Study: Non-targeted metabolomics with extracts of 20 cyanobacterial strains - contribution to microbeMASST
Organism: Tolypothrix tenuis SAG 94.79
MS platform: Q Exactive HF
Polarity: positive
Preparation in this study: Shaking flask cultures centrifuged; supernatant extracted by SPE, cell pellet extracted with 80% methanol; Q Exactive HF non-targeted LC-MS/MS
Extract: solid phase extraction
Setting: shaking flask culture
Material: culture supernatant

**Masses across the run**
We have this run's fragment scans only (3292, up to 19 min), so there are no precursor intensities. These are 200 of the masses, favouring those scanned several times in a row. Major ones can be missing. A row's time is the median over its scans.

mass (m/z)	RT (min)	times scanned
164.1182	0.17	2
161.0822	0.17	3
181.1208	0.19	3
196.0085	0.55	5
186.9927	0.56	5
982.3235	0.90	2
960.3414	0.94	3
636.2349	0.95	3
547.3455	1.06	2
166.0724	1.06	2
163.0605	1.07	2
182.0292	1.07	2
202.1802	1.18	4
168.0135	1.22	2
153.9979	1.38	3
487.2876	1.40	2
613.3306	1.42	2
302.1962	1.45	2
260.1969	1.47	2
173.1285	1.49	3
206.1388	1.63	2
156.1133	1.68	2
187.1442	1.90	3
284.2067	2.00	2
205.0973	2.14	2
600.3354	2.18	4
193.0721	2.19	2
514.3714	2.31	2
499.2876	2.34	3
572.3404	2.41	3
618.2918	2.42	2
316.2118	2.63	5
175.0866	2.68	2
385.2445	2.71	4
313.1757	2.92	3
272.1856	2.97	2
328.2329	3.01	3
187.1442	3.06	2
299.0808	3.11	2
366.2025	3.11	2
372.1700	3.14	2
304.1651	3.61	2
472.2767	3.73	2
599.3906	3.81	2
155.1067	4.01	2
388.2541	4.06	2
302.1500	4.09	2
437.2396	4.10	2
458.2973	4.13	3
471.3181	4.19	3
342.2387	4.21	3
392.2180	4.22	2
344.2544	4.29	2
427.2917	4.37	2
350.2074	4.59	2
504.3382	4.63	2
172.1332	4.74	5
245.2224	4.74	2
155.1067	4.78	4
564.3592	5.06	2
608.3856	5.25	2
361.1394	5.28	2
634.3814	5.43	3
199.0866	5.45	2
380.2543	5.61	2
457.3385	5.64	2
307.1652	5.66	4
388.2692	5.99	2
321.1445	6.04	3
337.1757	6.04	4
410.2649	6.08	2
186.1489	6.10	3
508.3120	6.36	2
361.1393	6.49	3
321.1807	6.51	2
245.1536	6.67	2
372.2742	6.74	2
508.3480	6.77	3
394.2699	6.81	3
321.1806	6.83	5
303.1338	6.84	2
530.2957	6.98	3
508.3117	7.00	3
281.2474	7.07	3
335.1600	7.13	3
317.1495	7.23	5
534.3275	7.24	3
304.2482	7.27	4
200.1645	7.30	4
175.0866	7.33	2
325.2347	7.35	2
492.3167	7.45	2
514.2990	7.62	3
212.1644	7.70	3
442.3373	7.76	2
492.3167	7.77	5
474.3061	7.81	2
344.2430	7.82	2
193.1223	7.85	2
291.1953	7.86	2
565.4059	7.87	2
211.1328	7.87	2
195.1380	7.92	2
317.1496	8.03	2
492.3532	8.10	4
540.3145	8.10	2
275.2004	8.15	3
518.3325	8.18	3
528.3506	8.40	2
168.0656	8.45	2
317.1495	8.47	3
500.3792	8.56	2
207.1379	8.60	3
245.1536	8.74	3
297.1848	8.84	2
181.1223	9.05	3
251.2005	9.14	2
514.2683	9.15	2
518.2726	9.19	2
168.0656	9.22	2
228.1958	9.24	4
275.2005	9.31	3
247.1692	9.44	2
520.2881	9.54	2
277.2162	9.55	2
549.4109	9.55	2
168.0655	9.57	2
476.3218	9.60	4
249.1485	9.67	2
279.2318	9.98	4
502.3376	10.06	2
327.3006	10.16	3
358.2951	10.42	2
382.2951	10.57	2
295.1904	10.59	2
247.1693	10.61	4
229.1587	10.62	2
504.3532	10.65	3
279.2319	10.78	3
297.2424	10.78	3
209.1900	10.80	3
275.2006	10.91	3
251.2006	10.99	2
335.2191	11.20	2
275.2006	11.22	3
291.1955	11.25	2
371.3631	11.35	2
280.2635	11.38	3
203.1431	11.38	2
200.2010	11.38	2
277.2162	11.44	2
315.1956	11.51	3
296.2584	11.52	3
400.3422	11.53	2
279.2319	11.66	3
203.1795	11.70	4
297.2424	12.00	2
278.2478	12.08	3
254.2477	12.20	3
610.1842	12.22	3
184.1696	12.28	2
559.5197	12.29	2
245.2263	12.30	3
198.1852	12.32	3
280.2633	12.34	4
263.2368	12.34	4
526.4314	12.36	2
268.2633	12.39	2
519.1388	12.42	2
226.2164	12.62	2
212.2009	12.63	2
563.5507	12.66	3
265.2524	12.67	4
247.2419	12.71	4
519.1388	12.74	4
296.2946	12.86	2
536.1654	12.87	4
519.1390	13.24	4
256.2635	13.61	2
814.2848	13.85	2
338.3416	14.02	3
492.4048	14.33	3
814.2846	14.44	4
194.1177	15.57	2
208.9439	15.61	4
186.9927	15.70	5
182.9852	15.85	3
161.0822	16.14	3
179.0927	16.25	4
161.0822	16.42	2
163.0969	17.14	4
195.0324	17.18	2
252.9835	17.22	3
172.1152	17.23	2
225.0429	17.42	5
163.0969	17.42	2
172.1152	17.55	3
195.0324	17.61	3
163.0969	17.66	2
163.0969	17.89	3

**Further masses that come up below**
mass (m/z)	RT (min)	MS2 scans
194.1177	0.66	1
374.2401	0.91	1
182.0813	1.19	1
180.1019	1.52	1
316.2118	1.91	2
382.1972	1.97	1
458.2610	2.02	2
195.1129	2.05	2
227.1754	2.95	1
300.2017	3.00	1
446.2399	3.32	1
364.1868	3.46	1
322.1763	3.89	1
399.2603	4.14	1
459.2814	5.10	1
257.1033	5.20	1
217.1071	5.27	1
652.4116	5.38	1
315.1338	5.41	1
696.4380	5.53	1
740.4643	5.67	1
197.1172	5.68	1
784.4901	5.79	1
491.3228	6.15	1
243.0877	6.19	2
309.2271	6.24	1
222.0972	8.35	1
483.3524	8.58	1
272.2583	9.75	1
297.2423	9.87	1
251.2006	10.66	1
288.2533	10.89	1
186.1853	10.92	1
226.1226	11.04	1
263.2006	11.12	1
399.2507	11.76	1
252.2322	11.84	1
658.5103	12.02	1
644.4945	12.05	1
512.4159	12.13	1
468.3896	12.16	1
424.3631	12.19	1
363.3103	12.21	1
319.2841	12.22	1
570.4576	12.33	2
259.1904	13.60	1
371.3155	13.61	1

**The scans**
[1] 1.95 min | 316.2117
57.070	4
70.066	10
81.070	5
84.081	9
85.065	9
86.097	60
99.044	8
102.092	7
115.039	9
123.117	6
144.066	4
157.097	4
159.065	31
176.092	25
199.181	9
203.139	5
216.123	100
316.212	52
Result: [M+H]+ of C16H29NO5; best candidate, uncertain: COC(=O)CCC(=O)OCCN1C(C)(C)CC(O)CC1(C)C.
Structure candidates for C16H29NO5 [M+H]+, most likely first: 0.56 COC(=O)CCC(=O)OCCN1C(C)(C)CC(O)CC1(C)C; 0.04 C=C(CC(=O)OC)OOCCN1C(C)(C)CC(O)CC1(C)C; 0.40 none of these

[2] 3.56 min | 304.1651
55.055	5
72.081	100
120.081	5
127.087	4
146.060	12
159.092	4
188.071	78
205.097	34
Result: Fragment formulas: 205.097 C11H13N2O2+, 188.071 C11H10NO2+, 146.060 C9H8NO+, 72.081 C4H10N+. Neutral formula C16H21N3O3 ([M+H]+); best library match Val-trp, SMILES CC(C)C(N)C(=O)NC(Cc1c[nH]c2ccccc12)C(=O)O. No standard was run, so an isomer is possible.

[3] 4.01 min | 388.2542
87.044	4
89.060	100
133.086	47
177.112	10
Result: Best structure, with high confidence: Octaethylene glycol, OCCOCCOCCOCCOCCOCCOCCOCCO (C16H34O9, [M+NH4]+).
Structure candidates for C16H34O9 [M+NH4]+, most likely first: 0.91 Octaethylene glycol, OCCOCCOCCOCCOCCOCCOCCOCCO; 0.09 none of these

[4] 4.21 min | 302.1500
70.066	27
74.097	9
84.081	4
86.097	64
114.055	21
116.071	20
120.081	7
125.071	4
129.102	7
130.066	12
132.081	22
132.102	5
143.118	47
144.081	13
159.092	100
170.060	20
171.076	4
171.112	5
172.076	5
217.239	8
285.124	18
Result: Losses from the precursor: NH3 to 285.124. Assigned ions: 159.092 C10H11N2+, 143.118 C7H15N2O+, 132.081 C9H10N+, 114.055 C5H8NO2+, 86.097 C5H12N+, 70.066 C4H8N+. [M+H]+ of C16H19N3O3; probably trp-pro, NC(Cc1c[nH]c2ccccc12)C(=O)N1CCCC1C(=O)O or a near isomer.

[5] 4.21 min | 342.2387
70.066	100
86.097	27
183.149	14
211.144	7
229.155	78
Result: Diagnostic: 86.097 leucine/isoleucine immonium, 70.066 pyrrolinium (proline/pyrrolidine immonium). Neutral formula C17H31N3O4 ([M+H]+); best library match diprotin A, SMILES CCC(C)C(N)C(=O)N1CCCC1C(=O)NC(C(=O)O)C(C)CC. A positional isomer or stereoisomer could give the same spectrum.

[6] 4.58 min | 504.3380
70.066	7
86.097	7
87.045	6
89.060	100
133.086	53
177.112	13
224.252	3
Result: [M+NH4]+ of C22H46O11; best candidate, uncertain: CCOCCOCCOCCOCCOCCOCCOCCOCCOCCOCCO. Likely class: Organooxygen compounds.
Structure candidates for C22H46O11 [M+NH4]+, most likely first: 0.61 CCOCCOCCOCCOCCOCCOCCOCCOCCOCCOCCO; 0.03 OCCOCCOCCOCCOCCCCOCCOCCOCCOCCOCCO; 0.36 none of these

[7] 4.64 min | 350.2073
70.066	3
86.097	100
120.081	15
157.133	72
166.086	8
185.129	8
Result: Assigned ions: 166.086 C9H12NO2+, 157.133 C8H17N2O+, 120.081 C8H10N+, 86.097 C5H12N+. [M+H]+ of C18H27N3O4; probably Ile-Ala-Phe, CCC(C)C(N)C(=O)NC(C)C(=O)NC(Cc1ccccc1)C(=O)O or a near isomer. Likely class: Polypeptides.

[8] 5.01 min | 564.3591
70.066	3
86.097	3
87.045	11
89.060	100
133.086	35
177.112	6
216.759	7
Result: Fragment formulas: 133.086 C6H13O3+, 89.060 C4H9O2+. [M+NH4]+ of C24H50O13. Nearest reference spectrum dodecaethylene glycol, OCCOCCOCCOCCOCCOCCOCCOCCOCCOCCOCCOCCO; the fit is partial, so an isomer is as likely.

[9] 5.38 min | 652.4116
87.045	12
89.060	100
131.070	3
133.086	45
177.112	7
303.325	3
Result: Assigned product ions: 133.086 C6H13O3+, 89.060 C4H9O2+. [M+NH4]+ of C28H58O15. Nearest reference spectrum HO-PEG14-OH, OCCOCCOCCOCCOCCOCCOCCOCCOCCOCCOCCOCCOCCOCCO; the fit is partial, so an isomer is as likely.

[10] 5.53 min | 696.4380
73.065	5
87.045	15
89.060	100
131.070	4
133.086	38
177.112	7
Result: Likely HO-PEG15-OH, OCCOCCOCCOCCOCCOCCOCCOCCOCCOCCOCCOCCOCCOCCOCCO (C30H62O16, [M+NH4]+). Likely class: Organooxygen compounds.
Structure candidates for C30H62O16 [M+NH4]+, most likely first: 0.89 HO-PEG15-OH, OCCOCCOCCOCCOCCOCCOCCOCCOCCOCCOCCOCCOCCOCCOCCO; 0.11 none of these

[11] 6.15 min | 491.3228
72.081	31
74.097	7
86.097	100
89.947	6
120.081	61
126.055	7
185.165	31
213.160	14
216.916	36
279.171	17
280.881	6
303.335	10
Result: [M+H]+ of C26H42N4O5; a weak lead is CC(C)CC(N)C(=O)NC(CC(C)C)C(=O)NC(C(=O)NC(Cc1ccccc1)C(=O)O)C(C)C or something close to it.

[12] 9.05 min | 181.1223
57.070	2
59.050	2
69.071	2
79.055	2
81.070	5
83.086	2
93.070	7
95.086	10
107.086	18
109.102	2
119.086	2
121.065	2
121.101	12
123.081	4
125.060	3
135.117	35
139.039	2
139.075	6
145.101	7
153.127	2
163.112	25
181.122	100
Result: Losses: H2O (water) to 163.112, CH2O2 (formic acid (or H2O + CO)) to 135.117. Level 2: Dihydroactinidiolide | C11H16O2 | [M+H]+ | CC1(C)CCCC2(C)OC(=O)C=C12

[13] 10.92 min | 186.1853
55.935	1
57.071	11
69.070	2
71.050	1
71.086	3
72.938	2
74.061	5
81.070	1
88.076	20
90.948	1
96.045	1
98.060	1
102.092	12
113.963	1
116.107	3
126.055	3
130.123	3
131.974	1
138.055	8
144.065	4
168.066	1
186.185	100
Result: Losses from the precursor: C4H8 to 130.123. [M+H]+ of C11H23NO; probably undecanamide, CCCCCCCCCCC(N)=O or a near isomer.

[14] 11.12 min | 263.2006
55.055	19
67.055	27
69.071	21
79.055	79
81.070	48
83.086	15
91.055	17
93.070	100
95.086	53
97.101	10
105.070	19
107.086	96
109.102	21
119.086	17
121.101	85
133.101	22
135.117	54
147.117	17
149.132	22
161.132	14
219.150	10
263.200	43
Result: Assigned product ions: 121.101 C9H13+, 107.086 C8H11+, 93.070 C7H9+. A weak lead: FA 17:3;O, C17H28O3, [M+H-H2O]+.

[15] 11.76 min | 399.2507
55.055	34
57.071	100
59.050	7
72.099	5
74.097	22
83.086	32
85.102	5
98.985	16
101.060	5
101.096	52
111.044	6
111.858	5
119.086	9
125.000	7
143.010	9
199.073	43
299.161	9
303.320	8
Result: Level 2: Tri(butoxyethyl)phosphate | C18H39O7P | [M+H]+ | CCCCOCCOP(=O)(OCCOCCCC)OCCOCCCC

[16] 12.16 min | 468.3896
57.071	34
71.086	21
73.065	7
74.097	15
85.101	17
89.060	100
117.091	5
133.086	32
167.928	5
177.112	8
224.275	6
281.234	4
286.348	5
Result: [M+NH4]+ of C24H50O7; a weak lead is Hexaethylene glycol monododecyl ether, CCCCCCCCCCCCOCCOCCOCCOCCOCCOCCO or something close to it. Likely class: Organooxygen compounds.

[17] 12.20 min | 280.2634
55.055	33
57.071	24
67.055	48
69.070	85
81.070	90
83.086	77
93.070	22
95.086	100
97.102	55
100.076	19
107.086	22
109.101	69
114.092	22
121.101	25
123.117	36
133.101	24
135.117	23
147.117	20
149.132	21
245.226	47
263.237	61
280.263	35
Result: Losses from the precursor: NH3 to 263.237, H2O + NH3 to 245.226. Peaks explained: 95.086 C7H11+, 81.070 C6H9+, 69.070 C5H9+. A weak lead: FA 18:2 amide, C18H33NO, [M+H]+.

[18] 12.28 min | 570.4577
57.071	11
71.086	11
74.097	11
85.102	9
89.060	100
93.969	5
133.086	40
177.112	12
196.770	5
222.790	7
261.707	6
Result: Assigned product ions: 177.112 C8H17O4+, 133.086 C6H13O3+, 89.060 C4H9O2+. [M+NH4]+ of C29H60O9; a weak lead is CCCCCCCCCCCCCOCCOCCOCCOCCOCCOCCOCCOCCO or something close to it.

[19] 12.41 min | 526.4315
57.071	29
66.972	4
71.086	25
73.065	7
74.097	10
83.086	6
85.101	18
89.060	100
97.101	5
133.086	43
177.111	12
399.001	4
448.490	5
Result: [M+NH4]+ of C27H56O8; a weak lead is CCCCCCCCCCCCCOCCOCCOCCOCCOCCOCCOCCO or something close to it.

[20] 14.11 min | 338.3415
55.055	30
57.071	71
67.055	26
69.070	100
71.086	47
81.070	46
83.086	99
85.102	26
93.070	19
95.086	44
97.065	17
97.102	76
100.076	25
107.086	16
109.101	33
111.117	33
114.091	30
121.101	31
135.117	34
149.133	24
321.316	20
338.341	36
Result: Assigned product ions: 97.102 C7H13+, 83.086 C6H11+, 81.070 C6H9+, 71.086 C5H11+, 69.070 C5H9+, 57.071 C4H9+. C22H43NO, seen as [M+H]+: FA 22:1 amide.

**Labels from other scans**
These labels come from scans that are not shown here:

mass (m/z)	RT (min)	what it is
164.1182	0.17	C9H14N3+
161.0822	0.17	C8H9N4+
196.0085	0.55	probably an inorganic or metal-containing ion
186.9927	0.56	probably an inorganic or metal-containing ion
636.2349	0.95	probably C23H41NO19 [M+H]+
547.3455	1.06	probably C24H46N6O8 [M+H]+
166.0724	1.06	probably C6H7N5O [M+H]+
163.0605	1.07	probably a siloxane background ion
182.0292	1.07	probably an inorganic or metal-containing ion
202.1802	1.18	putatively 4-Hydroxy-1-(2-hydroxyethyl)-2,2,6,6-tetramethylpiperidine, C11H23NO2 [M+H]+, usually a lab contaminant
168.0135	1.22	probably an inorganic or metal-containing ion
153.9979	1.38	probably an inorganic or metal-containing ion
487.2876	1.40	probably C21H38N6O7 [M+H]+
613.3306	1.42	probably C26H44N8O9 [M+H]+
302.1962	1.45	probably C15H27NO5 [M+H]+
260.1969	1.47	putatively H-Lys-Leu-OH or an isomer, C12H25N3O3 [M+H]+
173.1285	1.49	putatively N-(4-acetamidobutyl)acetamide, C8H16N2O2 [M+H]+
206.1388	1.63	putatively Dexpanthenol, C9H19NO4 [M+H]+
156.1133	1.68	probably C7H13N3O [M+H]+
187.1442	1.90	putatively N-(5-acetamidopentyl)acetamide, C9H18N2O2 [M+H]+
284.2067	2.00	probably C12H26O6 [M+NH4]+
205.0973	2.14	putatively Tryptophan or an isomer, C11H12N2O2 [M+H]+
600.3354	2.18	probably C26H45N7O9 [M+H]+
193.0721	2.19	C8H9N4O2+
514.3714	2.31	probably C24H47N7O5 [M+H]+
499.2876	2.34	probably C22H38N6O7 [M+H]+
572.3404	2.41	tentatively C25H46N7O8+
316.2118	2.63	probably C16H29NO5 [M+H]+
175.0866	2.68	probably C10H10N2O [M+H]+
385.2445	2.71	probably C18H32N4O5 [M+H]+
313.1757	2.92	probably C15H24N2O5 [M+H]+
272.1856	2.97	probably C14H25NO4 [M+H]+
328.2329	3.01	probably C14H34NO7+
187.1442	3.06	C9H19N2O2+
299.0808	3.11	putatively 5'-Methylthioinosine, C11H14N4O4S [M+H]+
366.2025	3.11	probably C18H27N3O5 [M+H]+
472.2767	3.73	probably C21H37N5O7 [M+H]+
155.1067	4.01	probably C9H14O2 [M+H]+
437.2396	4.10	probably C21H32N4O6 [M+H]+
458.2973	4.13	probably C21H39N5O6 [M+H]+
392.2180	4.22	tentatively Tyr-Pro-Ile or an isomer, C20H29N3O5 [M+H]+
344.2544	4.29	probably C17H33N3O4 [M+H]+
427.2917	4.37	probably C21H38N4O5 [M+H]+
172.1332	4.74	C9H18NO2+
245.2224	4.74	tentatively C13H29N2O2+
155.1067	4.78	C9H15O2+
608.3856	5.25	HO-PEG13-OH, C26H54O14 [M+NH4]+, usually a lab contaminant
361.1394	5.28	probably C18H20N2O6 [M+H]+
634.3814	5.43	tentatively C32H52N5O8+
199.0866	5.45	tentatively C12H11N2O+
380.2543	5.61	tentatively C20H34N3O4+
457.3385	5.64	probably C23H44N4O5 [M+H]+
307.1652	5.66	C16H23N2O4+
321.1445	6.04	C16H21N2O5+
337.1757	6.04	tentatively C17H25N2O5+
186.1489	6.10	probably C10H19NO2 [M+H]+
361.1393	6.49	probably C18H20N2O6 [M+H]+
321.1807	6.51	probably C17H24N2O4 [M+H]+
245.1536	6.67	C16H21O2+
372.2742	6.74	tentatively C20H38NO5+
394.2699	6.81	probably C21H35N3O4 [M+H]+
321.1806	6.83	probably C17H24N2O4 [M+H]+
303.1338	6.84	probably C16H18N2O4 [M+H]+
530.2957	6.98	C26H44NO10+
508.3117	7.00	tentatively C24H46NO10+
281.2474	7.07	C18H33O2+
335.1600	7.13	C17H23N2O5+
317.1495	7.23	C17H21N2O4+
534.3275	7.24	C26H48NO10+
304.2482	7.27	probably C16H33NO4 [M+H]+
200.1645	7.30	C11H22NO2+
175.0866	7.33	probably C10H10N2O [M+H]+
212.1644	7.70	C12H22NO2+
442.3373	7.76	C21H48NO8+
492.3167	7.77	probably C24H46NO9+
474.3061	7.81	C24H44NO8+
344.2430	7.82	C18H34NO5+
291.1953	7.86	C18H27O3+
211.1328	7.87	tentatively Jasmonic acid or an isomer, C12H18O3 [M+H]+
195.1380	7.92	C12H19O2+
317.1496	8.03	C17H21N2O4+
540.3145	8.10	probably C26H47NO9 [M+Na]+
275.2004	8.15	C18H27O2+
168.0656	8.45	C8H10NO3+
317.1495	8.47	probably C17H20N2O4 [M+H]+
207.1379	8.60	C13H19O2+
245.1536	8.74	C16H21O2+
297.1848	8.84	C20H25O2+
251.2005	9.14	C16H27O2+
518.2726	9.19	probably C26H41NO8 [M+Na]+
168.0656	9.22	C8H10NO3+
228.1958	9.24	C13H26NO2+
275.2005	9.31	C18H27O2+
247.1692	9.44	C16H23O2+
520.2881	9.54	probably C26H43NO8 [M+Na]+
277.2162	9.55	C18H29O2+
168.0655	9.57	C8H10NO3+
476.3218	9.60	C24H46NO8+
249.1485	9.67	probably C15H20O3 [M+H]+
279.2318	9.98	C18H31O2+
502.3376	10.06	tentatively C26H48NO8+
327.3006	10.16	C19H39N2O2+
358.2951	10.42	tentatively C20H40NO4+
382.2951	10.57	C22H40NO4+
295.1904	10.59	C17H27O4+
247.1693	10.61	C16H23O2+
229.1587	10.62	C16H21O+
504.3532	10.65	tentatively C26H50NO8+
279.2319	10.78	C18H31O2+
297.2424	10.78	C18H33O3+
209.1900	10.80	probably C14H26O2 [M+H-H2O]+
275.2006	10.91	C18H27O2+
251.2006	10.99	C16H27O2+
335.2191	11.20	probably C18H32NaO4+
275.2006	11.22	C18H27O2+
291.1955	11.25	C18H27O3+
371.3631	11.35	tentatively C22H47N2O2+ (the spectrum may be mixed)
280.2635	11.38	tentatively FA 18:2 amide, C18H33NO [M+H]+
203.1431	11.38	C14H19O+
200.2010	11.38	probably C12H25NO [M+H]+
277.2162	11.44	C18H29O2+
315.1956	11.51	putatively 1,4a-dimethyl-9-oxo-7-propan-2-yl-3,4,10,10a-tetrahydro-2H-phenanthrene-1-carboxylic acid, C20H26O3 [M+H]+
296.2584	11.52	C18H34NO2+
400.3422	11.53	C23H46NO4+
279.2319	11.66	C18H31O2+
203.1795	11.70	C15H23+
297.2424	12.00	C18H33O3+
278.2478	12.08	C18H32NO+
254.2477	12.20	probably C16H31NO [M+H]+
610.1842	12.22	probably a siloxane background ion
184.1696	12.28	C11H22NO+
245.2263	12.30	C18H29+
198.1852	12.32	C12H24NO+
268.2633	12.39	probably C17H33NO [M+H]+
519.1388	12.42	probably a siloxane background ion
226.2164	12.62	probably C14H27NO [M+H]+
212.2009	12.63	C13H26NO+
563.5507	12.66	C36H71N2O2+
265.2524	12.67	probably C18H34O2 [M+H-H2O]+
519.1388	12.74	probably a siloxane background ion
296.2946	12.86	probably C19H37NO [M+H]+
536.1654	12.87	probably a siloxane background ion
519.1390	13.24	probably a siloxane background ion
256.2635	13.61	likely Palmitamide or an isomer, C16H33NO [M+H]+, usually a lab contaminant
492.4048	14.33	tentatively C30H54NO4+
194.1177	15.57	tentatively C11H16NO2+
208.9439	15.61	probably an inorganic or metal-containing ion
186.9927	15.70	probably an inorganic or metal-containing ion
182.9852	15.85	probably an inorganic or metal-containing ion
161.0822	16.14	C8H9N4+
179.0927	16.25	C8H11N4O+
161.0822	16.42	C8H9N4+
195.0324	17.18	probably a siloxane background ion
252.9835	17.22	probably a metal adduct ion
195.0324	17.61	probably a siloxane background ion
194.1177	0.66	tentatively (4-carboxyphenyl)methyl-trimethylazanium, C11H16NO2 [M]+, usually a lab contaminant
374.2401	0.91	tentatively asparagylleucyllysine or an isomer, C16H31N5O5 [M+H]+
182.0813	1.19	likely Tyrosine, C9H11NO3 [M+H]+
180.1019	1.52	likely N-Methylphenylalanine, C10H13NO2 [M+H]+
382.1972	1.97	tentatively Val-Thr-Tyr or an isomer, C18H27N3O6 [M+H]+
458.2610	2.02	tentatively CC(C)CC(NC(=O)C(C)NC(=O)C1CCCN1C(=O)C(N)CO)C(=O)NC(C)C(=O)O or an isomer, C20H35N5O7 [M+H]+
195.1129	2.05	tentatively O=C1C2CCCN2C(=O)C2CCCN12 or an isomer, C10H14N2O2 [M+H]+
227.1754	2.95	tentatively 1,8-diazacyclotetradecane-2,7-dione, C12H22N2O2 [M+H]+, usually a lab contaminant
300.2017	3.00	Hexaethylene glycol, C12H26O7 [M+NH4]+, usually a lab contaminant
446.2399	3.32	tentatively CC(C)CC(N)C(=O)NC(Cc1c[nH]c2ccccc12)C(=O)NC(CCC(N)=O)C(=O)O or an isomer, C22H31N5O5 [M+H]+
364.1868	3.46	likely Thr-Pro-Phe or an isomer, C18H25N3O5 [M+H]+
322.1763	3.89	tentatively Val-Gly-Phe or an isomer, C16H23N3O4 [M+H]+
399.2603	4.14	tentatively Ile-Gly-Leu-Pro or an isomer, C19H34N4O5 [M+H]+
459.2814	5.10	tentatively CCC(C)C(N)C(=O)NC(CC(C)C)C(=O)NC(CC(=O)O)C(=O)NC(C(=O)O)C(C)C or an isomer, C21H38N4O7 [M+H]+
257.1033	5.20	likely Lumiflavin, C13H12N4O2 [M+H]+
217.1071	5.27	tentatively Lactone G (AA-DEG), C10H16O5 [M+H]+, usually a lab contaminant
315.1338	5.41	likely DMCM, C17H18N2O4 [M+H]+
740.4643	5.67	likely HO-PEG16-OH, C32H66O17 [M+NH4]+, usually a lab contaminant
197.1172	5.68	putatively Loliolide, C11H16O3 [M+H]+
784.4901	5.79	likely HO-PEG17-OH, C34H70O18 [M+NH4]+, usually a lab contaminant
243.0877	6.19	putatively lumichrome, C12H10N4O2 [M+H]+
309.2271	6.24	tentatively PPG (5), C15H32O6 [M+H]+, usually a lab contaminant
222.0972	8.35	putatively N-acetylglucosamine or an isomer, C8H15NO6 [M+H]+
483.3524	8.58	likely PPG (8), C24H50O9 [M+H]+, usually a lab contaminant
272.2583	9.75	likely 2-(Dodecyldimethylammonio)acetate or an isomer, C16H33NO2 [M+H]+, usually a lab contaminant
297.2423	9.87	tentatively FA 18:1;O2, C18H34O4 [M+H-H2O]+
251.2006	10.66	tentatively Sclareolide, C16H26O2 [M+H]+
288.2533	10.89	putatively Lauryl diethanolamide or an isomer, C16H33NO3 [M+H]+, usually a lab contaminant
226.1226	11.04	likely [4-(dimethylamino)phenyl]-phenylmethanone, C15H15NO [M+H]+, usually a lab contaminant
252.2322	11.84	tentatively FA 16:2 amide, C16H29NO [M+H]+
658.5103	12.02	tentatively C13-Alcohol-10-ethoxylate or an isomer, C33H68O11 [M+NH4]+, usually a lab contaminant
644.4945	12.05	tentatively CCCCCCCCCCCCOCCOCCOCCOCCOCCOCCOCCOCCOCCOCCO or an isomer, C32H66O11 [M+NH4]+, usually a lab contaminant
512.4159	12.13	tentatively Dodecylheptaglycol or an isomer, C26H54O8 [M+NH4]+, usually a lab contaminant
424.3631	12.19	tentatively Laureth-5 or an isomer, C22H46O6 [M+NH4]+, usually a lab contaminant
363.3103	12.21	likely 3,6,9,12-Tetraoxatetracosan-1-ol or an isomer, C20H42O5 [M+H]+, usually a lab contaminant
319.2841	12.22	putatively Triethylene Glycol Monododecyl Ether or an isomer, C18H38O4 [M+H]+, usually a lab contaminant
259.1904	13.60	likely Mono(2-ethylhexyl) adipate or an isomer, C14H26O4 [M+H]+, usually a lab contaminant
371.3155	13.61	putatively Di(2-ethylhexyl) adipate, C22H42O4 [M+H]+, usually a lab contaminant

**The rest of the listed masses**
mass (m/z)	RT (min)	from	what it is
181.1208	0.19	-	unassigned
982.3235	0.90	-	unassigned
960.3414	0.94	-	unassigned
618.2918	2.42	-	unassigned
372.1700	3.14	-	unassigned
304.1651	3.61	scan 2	putatively Val-trp, C16H21N3O3 [M+H]+
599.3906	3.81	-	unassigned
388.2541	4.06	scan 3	Octaethylene glycol, C16H34O9 [M+NH4]+, usually a lab contaminant
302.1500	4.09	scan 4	likely trp-pro or an isomer, C16H19N3O3 [M+H]+
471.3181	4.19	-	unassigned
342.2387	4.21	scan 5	putatively diprotin A or an isomer, C17H31N3O4 [M+H]+
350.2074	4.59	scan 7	likely Ile-Ala-Phe or an isomer, C18H27N3O4 [M+H]+
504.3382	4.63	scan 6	tentatively CCOCCOCCOCCOCCOCCOCCOCCOCCOCCOCCO, C22H46O11 [M+NH4]+, usually a lab contaminant
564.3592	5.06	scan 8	tentatively dodecaethylene glycol or an isomer, C24H50O13 [M+NH4]+, usually a lab contaminant
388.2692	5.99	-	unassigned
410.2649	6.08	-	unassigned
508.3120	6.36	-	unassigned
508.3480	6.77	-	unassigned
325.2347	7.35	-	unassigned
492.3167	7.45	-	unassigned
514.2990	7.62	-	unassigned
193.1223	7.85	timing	probably [M+H-H2O]+ of the molecule that gives 211.1328 (tentatively Jasmonic acid or an isomer)
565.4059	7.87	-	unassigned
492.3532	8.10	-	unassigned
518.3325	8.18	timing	probably [M+H]+ of the molecule that gives 540.3145 (C26H47NO9)
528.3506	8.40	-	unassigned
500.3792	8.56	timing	probably [M+NH4]+ of the molecule that gives 483.3524 (likely PPG (8)), usually a lab contaminant
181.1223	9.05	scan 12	putatively Dihydroactinidiolide, C11H16O2 [M+H]+
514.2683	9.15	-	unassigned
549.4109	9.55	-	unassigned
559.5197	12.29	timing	probably [2M+H]+ of the molecule that gives 280.2633 (tentatively FA 18:2 amide)
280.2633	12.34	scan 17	tentatively FA 18:2 amide, C18H33NO [M+H]+
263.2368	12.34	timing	probably [M+H-NH3]+ of the molecule that gives 280.2633 (tentatively FA 18:2 amide)
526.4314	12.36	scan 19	tentatively CCCCCCCCCCCCCOCCOCCOCCOCCOCCOCCOCCO or an isomer, C27H56O8 [M+NH4]+, usually a lab contaminant
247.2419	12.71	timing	probably [M+H-2H2O]+ of the molecule that gives 265.2524 (C18H34O2)
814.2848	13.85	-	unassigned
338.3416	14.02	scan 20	putatively FA 22:1 amide, C22H43NO [M+H]+, usually a lab contaminant
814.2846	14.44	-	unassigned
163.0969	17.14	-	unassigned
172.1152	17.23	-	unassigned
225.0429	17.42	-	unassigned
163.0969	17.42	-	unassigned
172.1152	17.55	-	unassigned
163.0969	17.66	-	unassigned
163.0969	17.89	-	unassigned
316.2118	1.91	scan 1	tentatively COC(=O)CCC(=O)OCCN1C(C)(C)CC(O)CC1(C)C, C16H29NO5 [M+H]+, usually a lab contaminant
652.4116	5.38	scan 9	tentatively HO-PEG14-OH or an isomer, C28H58O15 [M+NH4]+, usually a lab contaminant
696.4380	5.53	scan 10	likely HO-PEG15-OH, C30H62O16 [M+NH4]+, usually a lab contaminant
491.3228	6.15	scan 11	tentatively CC(C)CC(N)C(=O)NC(CC(C)C)C(=O)NC(C(=O)NC(Cc1ccccc1)C(=O)O)C(C)C or an isomer, C26H42N4O5 [M+H]+
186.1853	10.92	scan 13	likely undecanamide or an isomer, C11H23NO [M+H]+
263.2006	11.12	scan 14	tentatively FA 17:3;O, C17H28O3 [M+H-H2O]+
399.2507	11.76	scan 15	putatively Tri(butoxyethyl)phosphate, C18H39O7P [M+H]+, usually a lab contaminant
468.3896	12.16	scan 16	tentatively Hexaethylene glycol monododecyl ether or an isomer, C24H50O7 [M+NH4]+, usually a lab contaminant
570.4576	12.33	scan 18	tentatively CCCCCCCCCCCCCOCCOCCOCCOCCOCCOCCOCCOCCO or an isomer, C29H60O9 [M+NH4]+, usually a lab contaminant

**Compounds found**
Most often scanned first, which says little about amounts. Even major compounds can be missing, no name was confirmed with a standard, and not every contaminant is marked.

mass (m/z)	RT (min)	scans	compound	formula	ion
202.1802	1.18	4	putatively 4-Hydroxy-1-(2-hydroxyethyl)-2,2,6,6-tetramethylpiperidine, usually a lab contaminant	C11H23NO2	[M+H]+
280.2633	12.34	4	tentatively FA 18:2 amide	C18H33NO	[M+H]+
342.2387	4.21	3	putatively diprotin A or an isomer	C17H31N3O4	[M+H]+
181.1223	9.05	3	putatively Dihydroactinidiolide	C11H16O2	[M+H]+
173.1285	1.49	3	putatively N-(4-acetamidobutyl)acetamide	C8H16N2O2	[M+H]+
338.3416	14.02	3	putatively FA 22:1 amide, usually a lab contaminant	C22H43NO	[M+H]+
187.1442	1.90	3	putatively N-(5-acetamidopentyl)acetamide	C9H18N2O2	[M+H]+
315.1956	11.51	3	putatively 1,4a-dimethyl-9-oxo-7-propan-2-yl-3,4,10,10a-tetrahydro-2H-phenanthrene-1-carboxylic acid	C20H26O3	[M+H]+
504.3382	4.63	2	tentatively CCOCCOCCOCCOCCOCCOCCOCCOCCOCCOCCO, usually a lab contaminant	C22H46O11	[M+NH4]+
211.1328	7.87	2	tentatively Jasmonic acid or an isomer	C12H18O3	[M+H]+
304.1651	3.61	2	putatively Val-trp	C16H21N3O3	[M+H]+
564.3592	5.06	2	tentatively dodecaethylene glycol or an isomer, usually a lab contaminant	C24H50O13	[M+NH4]+
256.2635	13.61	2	likely Palmitamide or an isomer, usually a lab contaminant	C16H33NO	[M+H]+
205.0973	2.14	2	putatively Tryptophan or an isomer	C11H12N2O2	[M+H]+
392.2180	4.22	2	tentatively Tyr-Pro-Ile or an isomer	C20H29N3O5	[M+H]+
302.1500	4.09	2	likely trp-pro or an isomer	C16H19N3O3	[M+H]+
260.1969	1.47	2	putatively H-Lys-Leu-OH or an isomer	C12H25N3O3	[M+H]+
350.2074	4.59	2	likely Ile-Ala-Phe or an isomer	C18H27N3O4	[M+H]+
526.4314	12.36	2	tentatively CCCCCCCCCCCCCOCCOCCOCCOCCOCCOCCOCCO or an isomer, usually a lab contaminant	C27H56O8	[M+NH4]+
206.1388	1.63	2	putatively Dexpanthenol	C9H19NO4	[M+H]+
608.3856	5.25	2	HO-PEG13-OH, usually a lab contaminant	C26H54O14	[M+NH4]+
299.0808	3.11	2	putatively 5'-Methylthioinosine	C11H14N4O4S	[M+H]+
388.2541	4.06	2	Octaethylene glycol, usually a lab contaminant	C16H34O9	[M+NH4]+
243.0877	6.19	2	putatively lumichrome	C12H10N4O2	[M+H]+
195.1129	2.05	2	tentatively O=C1C2CCCN2C(=O)C2CCCN12 or an isomer	C10H14N2O2	[M+H]+
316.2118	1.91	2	tentatively COC(=O)CCC(=O)OCCN1C(C)(C)CC(O)CC1(C)C, usually a lab contaminant	C16H29NO5	[M+H]+
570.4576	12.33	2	tentatively CCCCCCCCCCCCCOCCOCCOCCOCCOCCOCCOCCOCCO or an isomer, usually a lab contaminant	C29H60O9	[M+NH4]+
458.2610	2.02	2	tentatively CC(C)CC(NC(=O)C(C)NC(=O)C1CCCN1C(=O)C(N)CO)C(=O)NC(C)C(=O)O or an isomer	C20H35N5O7	[M+H]+
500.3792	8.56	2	likely PPG (8), usually a lab contaminant	C24H50O9	probably [M+NH4]+
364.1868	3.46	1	likely Thr-Pro-Phe or an isomer	C18H25N3O5	[M+H]+
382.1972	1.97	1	tentatively Val-Thr-Tyr or an isomer	C18H27N3O6	[M+H]+
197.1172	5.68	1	putatively Loliolide	C11H16O3	[M+H]+
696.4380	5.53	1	likely HO-PEG15-OH, usually a lab contaminant	C30H62O16	[M+NH4]+
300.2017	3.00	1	Hexaethylene glycol, usually a lab contaminant	C12H26O7	[M+NH4]+
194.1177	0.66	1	tentatively (4-carboxyphenyl)methyl-trimethylazanium, usually a lab contaminant	C11H16NO2	[M]+
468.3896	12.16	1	tentatively Hexaethylene glycol monododecyl ether or an isomer, usually a lab contaminant	C24H50O7	[M+NH4]+
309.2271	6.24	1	tentatively PPG (5), usually a lab contaminant	C15H32O6	[M+H]+
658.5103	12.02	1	tentatively C13-Alcohol-10-ethoxylate or an isomer, usually a lab contaminant	C33H68O11	[M+NH4]+
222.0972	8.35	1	putatively N-acetylglucosamine or an isomer	C8H15NO6	[M+H]+
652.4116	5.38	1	tentatively HO-PEG14-OH or an isomer, usually a lab contaminant	C28H58O15	[M+NH4]+
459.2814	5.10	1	tentatively CCC(C)C(N)C(=O)NC(CC(C)C)C(=O)NC(CC(=O)O)C(=O)NC(C(=O)O)C(C)C or an isomer	C21H38N4O7	[M+H]+
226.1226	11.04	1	likely [4-(dimethylamino)phenyl]-phenylmethanone, usually a lab contaminant	C15H15NO	[M+H]+
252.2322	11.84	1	tentatively FA 16:2 amide	C16H29NO	[M+H]+
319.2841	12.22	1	putatively Triethylene Glycol Monododecyl Ether or an isomer, usually a lab contaminant	C18H38O4	[M+H]+
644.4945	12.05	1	tentatively CCCCCCCCCCCCOCCOCCOCCOCCOCCOCCOCCOCCOCCOCCO or an isomer, usually a lab contaminant	C32H66O11	[M+NH4]+
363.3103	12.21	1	likely 3,6,9,12-Tetraoxatetracosan-1-ol or an isomer, usually a lab contaminant	C20H42O5	[M+H]+
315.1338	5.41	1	likely DMCM	C17H18N2O4	[M+H]+
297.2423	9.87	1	tentatively FA 18:1;O2	C18H34O4	[M+H-H2O]+
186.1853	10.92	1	likely undecanamide or an isomer	C11H23NO	[M+H]+
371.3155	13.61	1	putatively Di(2-ethylhexyl) adipate, usually a lab contaminant	C22H42O4	[M+H]+
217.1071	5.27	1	tentatively Lactone G (AA-DEG), usually a lab contaminant	C10H16O5	[M+H]+
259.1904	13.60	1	likely Mono(2-ethylhexyl) adipate or an isomer, usually a lab contaminant	C14H26O4	[M+H]+
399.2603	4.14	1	tentatively Ile-Gly-Leu-Pro or an isomer	C19H34N4O5	[M+H]+
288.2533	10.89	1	putatively Lauryl diethanolamide or an isomer, usually a lab contaminant	C16H33NO3	[M+H]+
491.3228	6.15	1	tentatively CC(C)CC(N)C(=O)NC(CC(C)C)C(=O)NC(C(=O)NC(Cc1ccccc1)C(=O)O)C(C)C or an isomer	C26H42N4O5	[M+H]+
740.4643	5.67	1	likely HO-PEG16-OH, usually a lab contaminant	C32H66O17	[M+NH4]+
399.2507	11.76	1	putatively Tri(butoxyethyl)phosphate, usually a lab contaminant	C18H39O7P	[M+H]+
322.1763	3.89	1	tentatively Val-Gly-Phe or an isomer	C16H23N3O4	[M+H]+
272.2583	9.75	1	likely 2-(Dodecyldimethylammonio)acetate or an isomer, usually a lab contaminant	C16H33NO2	[M+H]+
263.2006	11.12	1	tentatively FA 17:3;O	C17H28O3	[M+H-H2O]+
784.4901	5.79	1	likely HO-PEG17-OH, usually a lab contaminant	C34H70O18	[M+NH4]+
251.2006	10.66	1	tentatively Sclareolide	C16H26O2	[M+H]+
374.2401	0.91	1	tentatively asparagylleucyllysine or an isomer	C16H31N5O5	[M+H]+
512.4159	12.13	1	tentatively Dodecylheptaglycol or an isomer, usually a lab contaminant	C26H54O8	[M+NH4]+
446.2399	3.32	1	tentatively CC(C)CC(N)C(=O)NC(Cc1c[nH]c2ccccc12)C(=O)NC(CCC(N)=O)C(=O)O or an isomer	C22H31N5O5	[M+H]+
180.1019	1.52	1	likely N-Methylphenylalanine	C10H13NO2	[M+H]+
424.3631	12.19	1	tentatively Laureth-5 or an isomer, usually a lab contaminant	C22H46O6	[M+NH4]+
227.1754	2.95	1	tentatively 1,8-diazacyclotetradecane-2,7-dione, usually a lab contaminant	C12H22N2O2	[M+H]+
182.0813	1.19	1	likely Tyrosine	C9H11NO3	[M+H]+
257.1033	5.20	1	likely Lumiflavin	C13H12N4O2	[M+H]+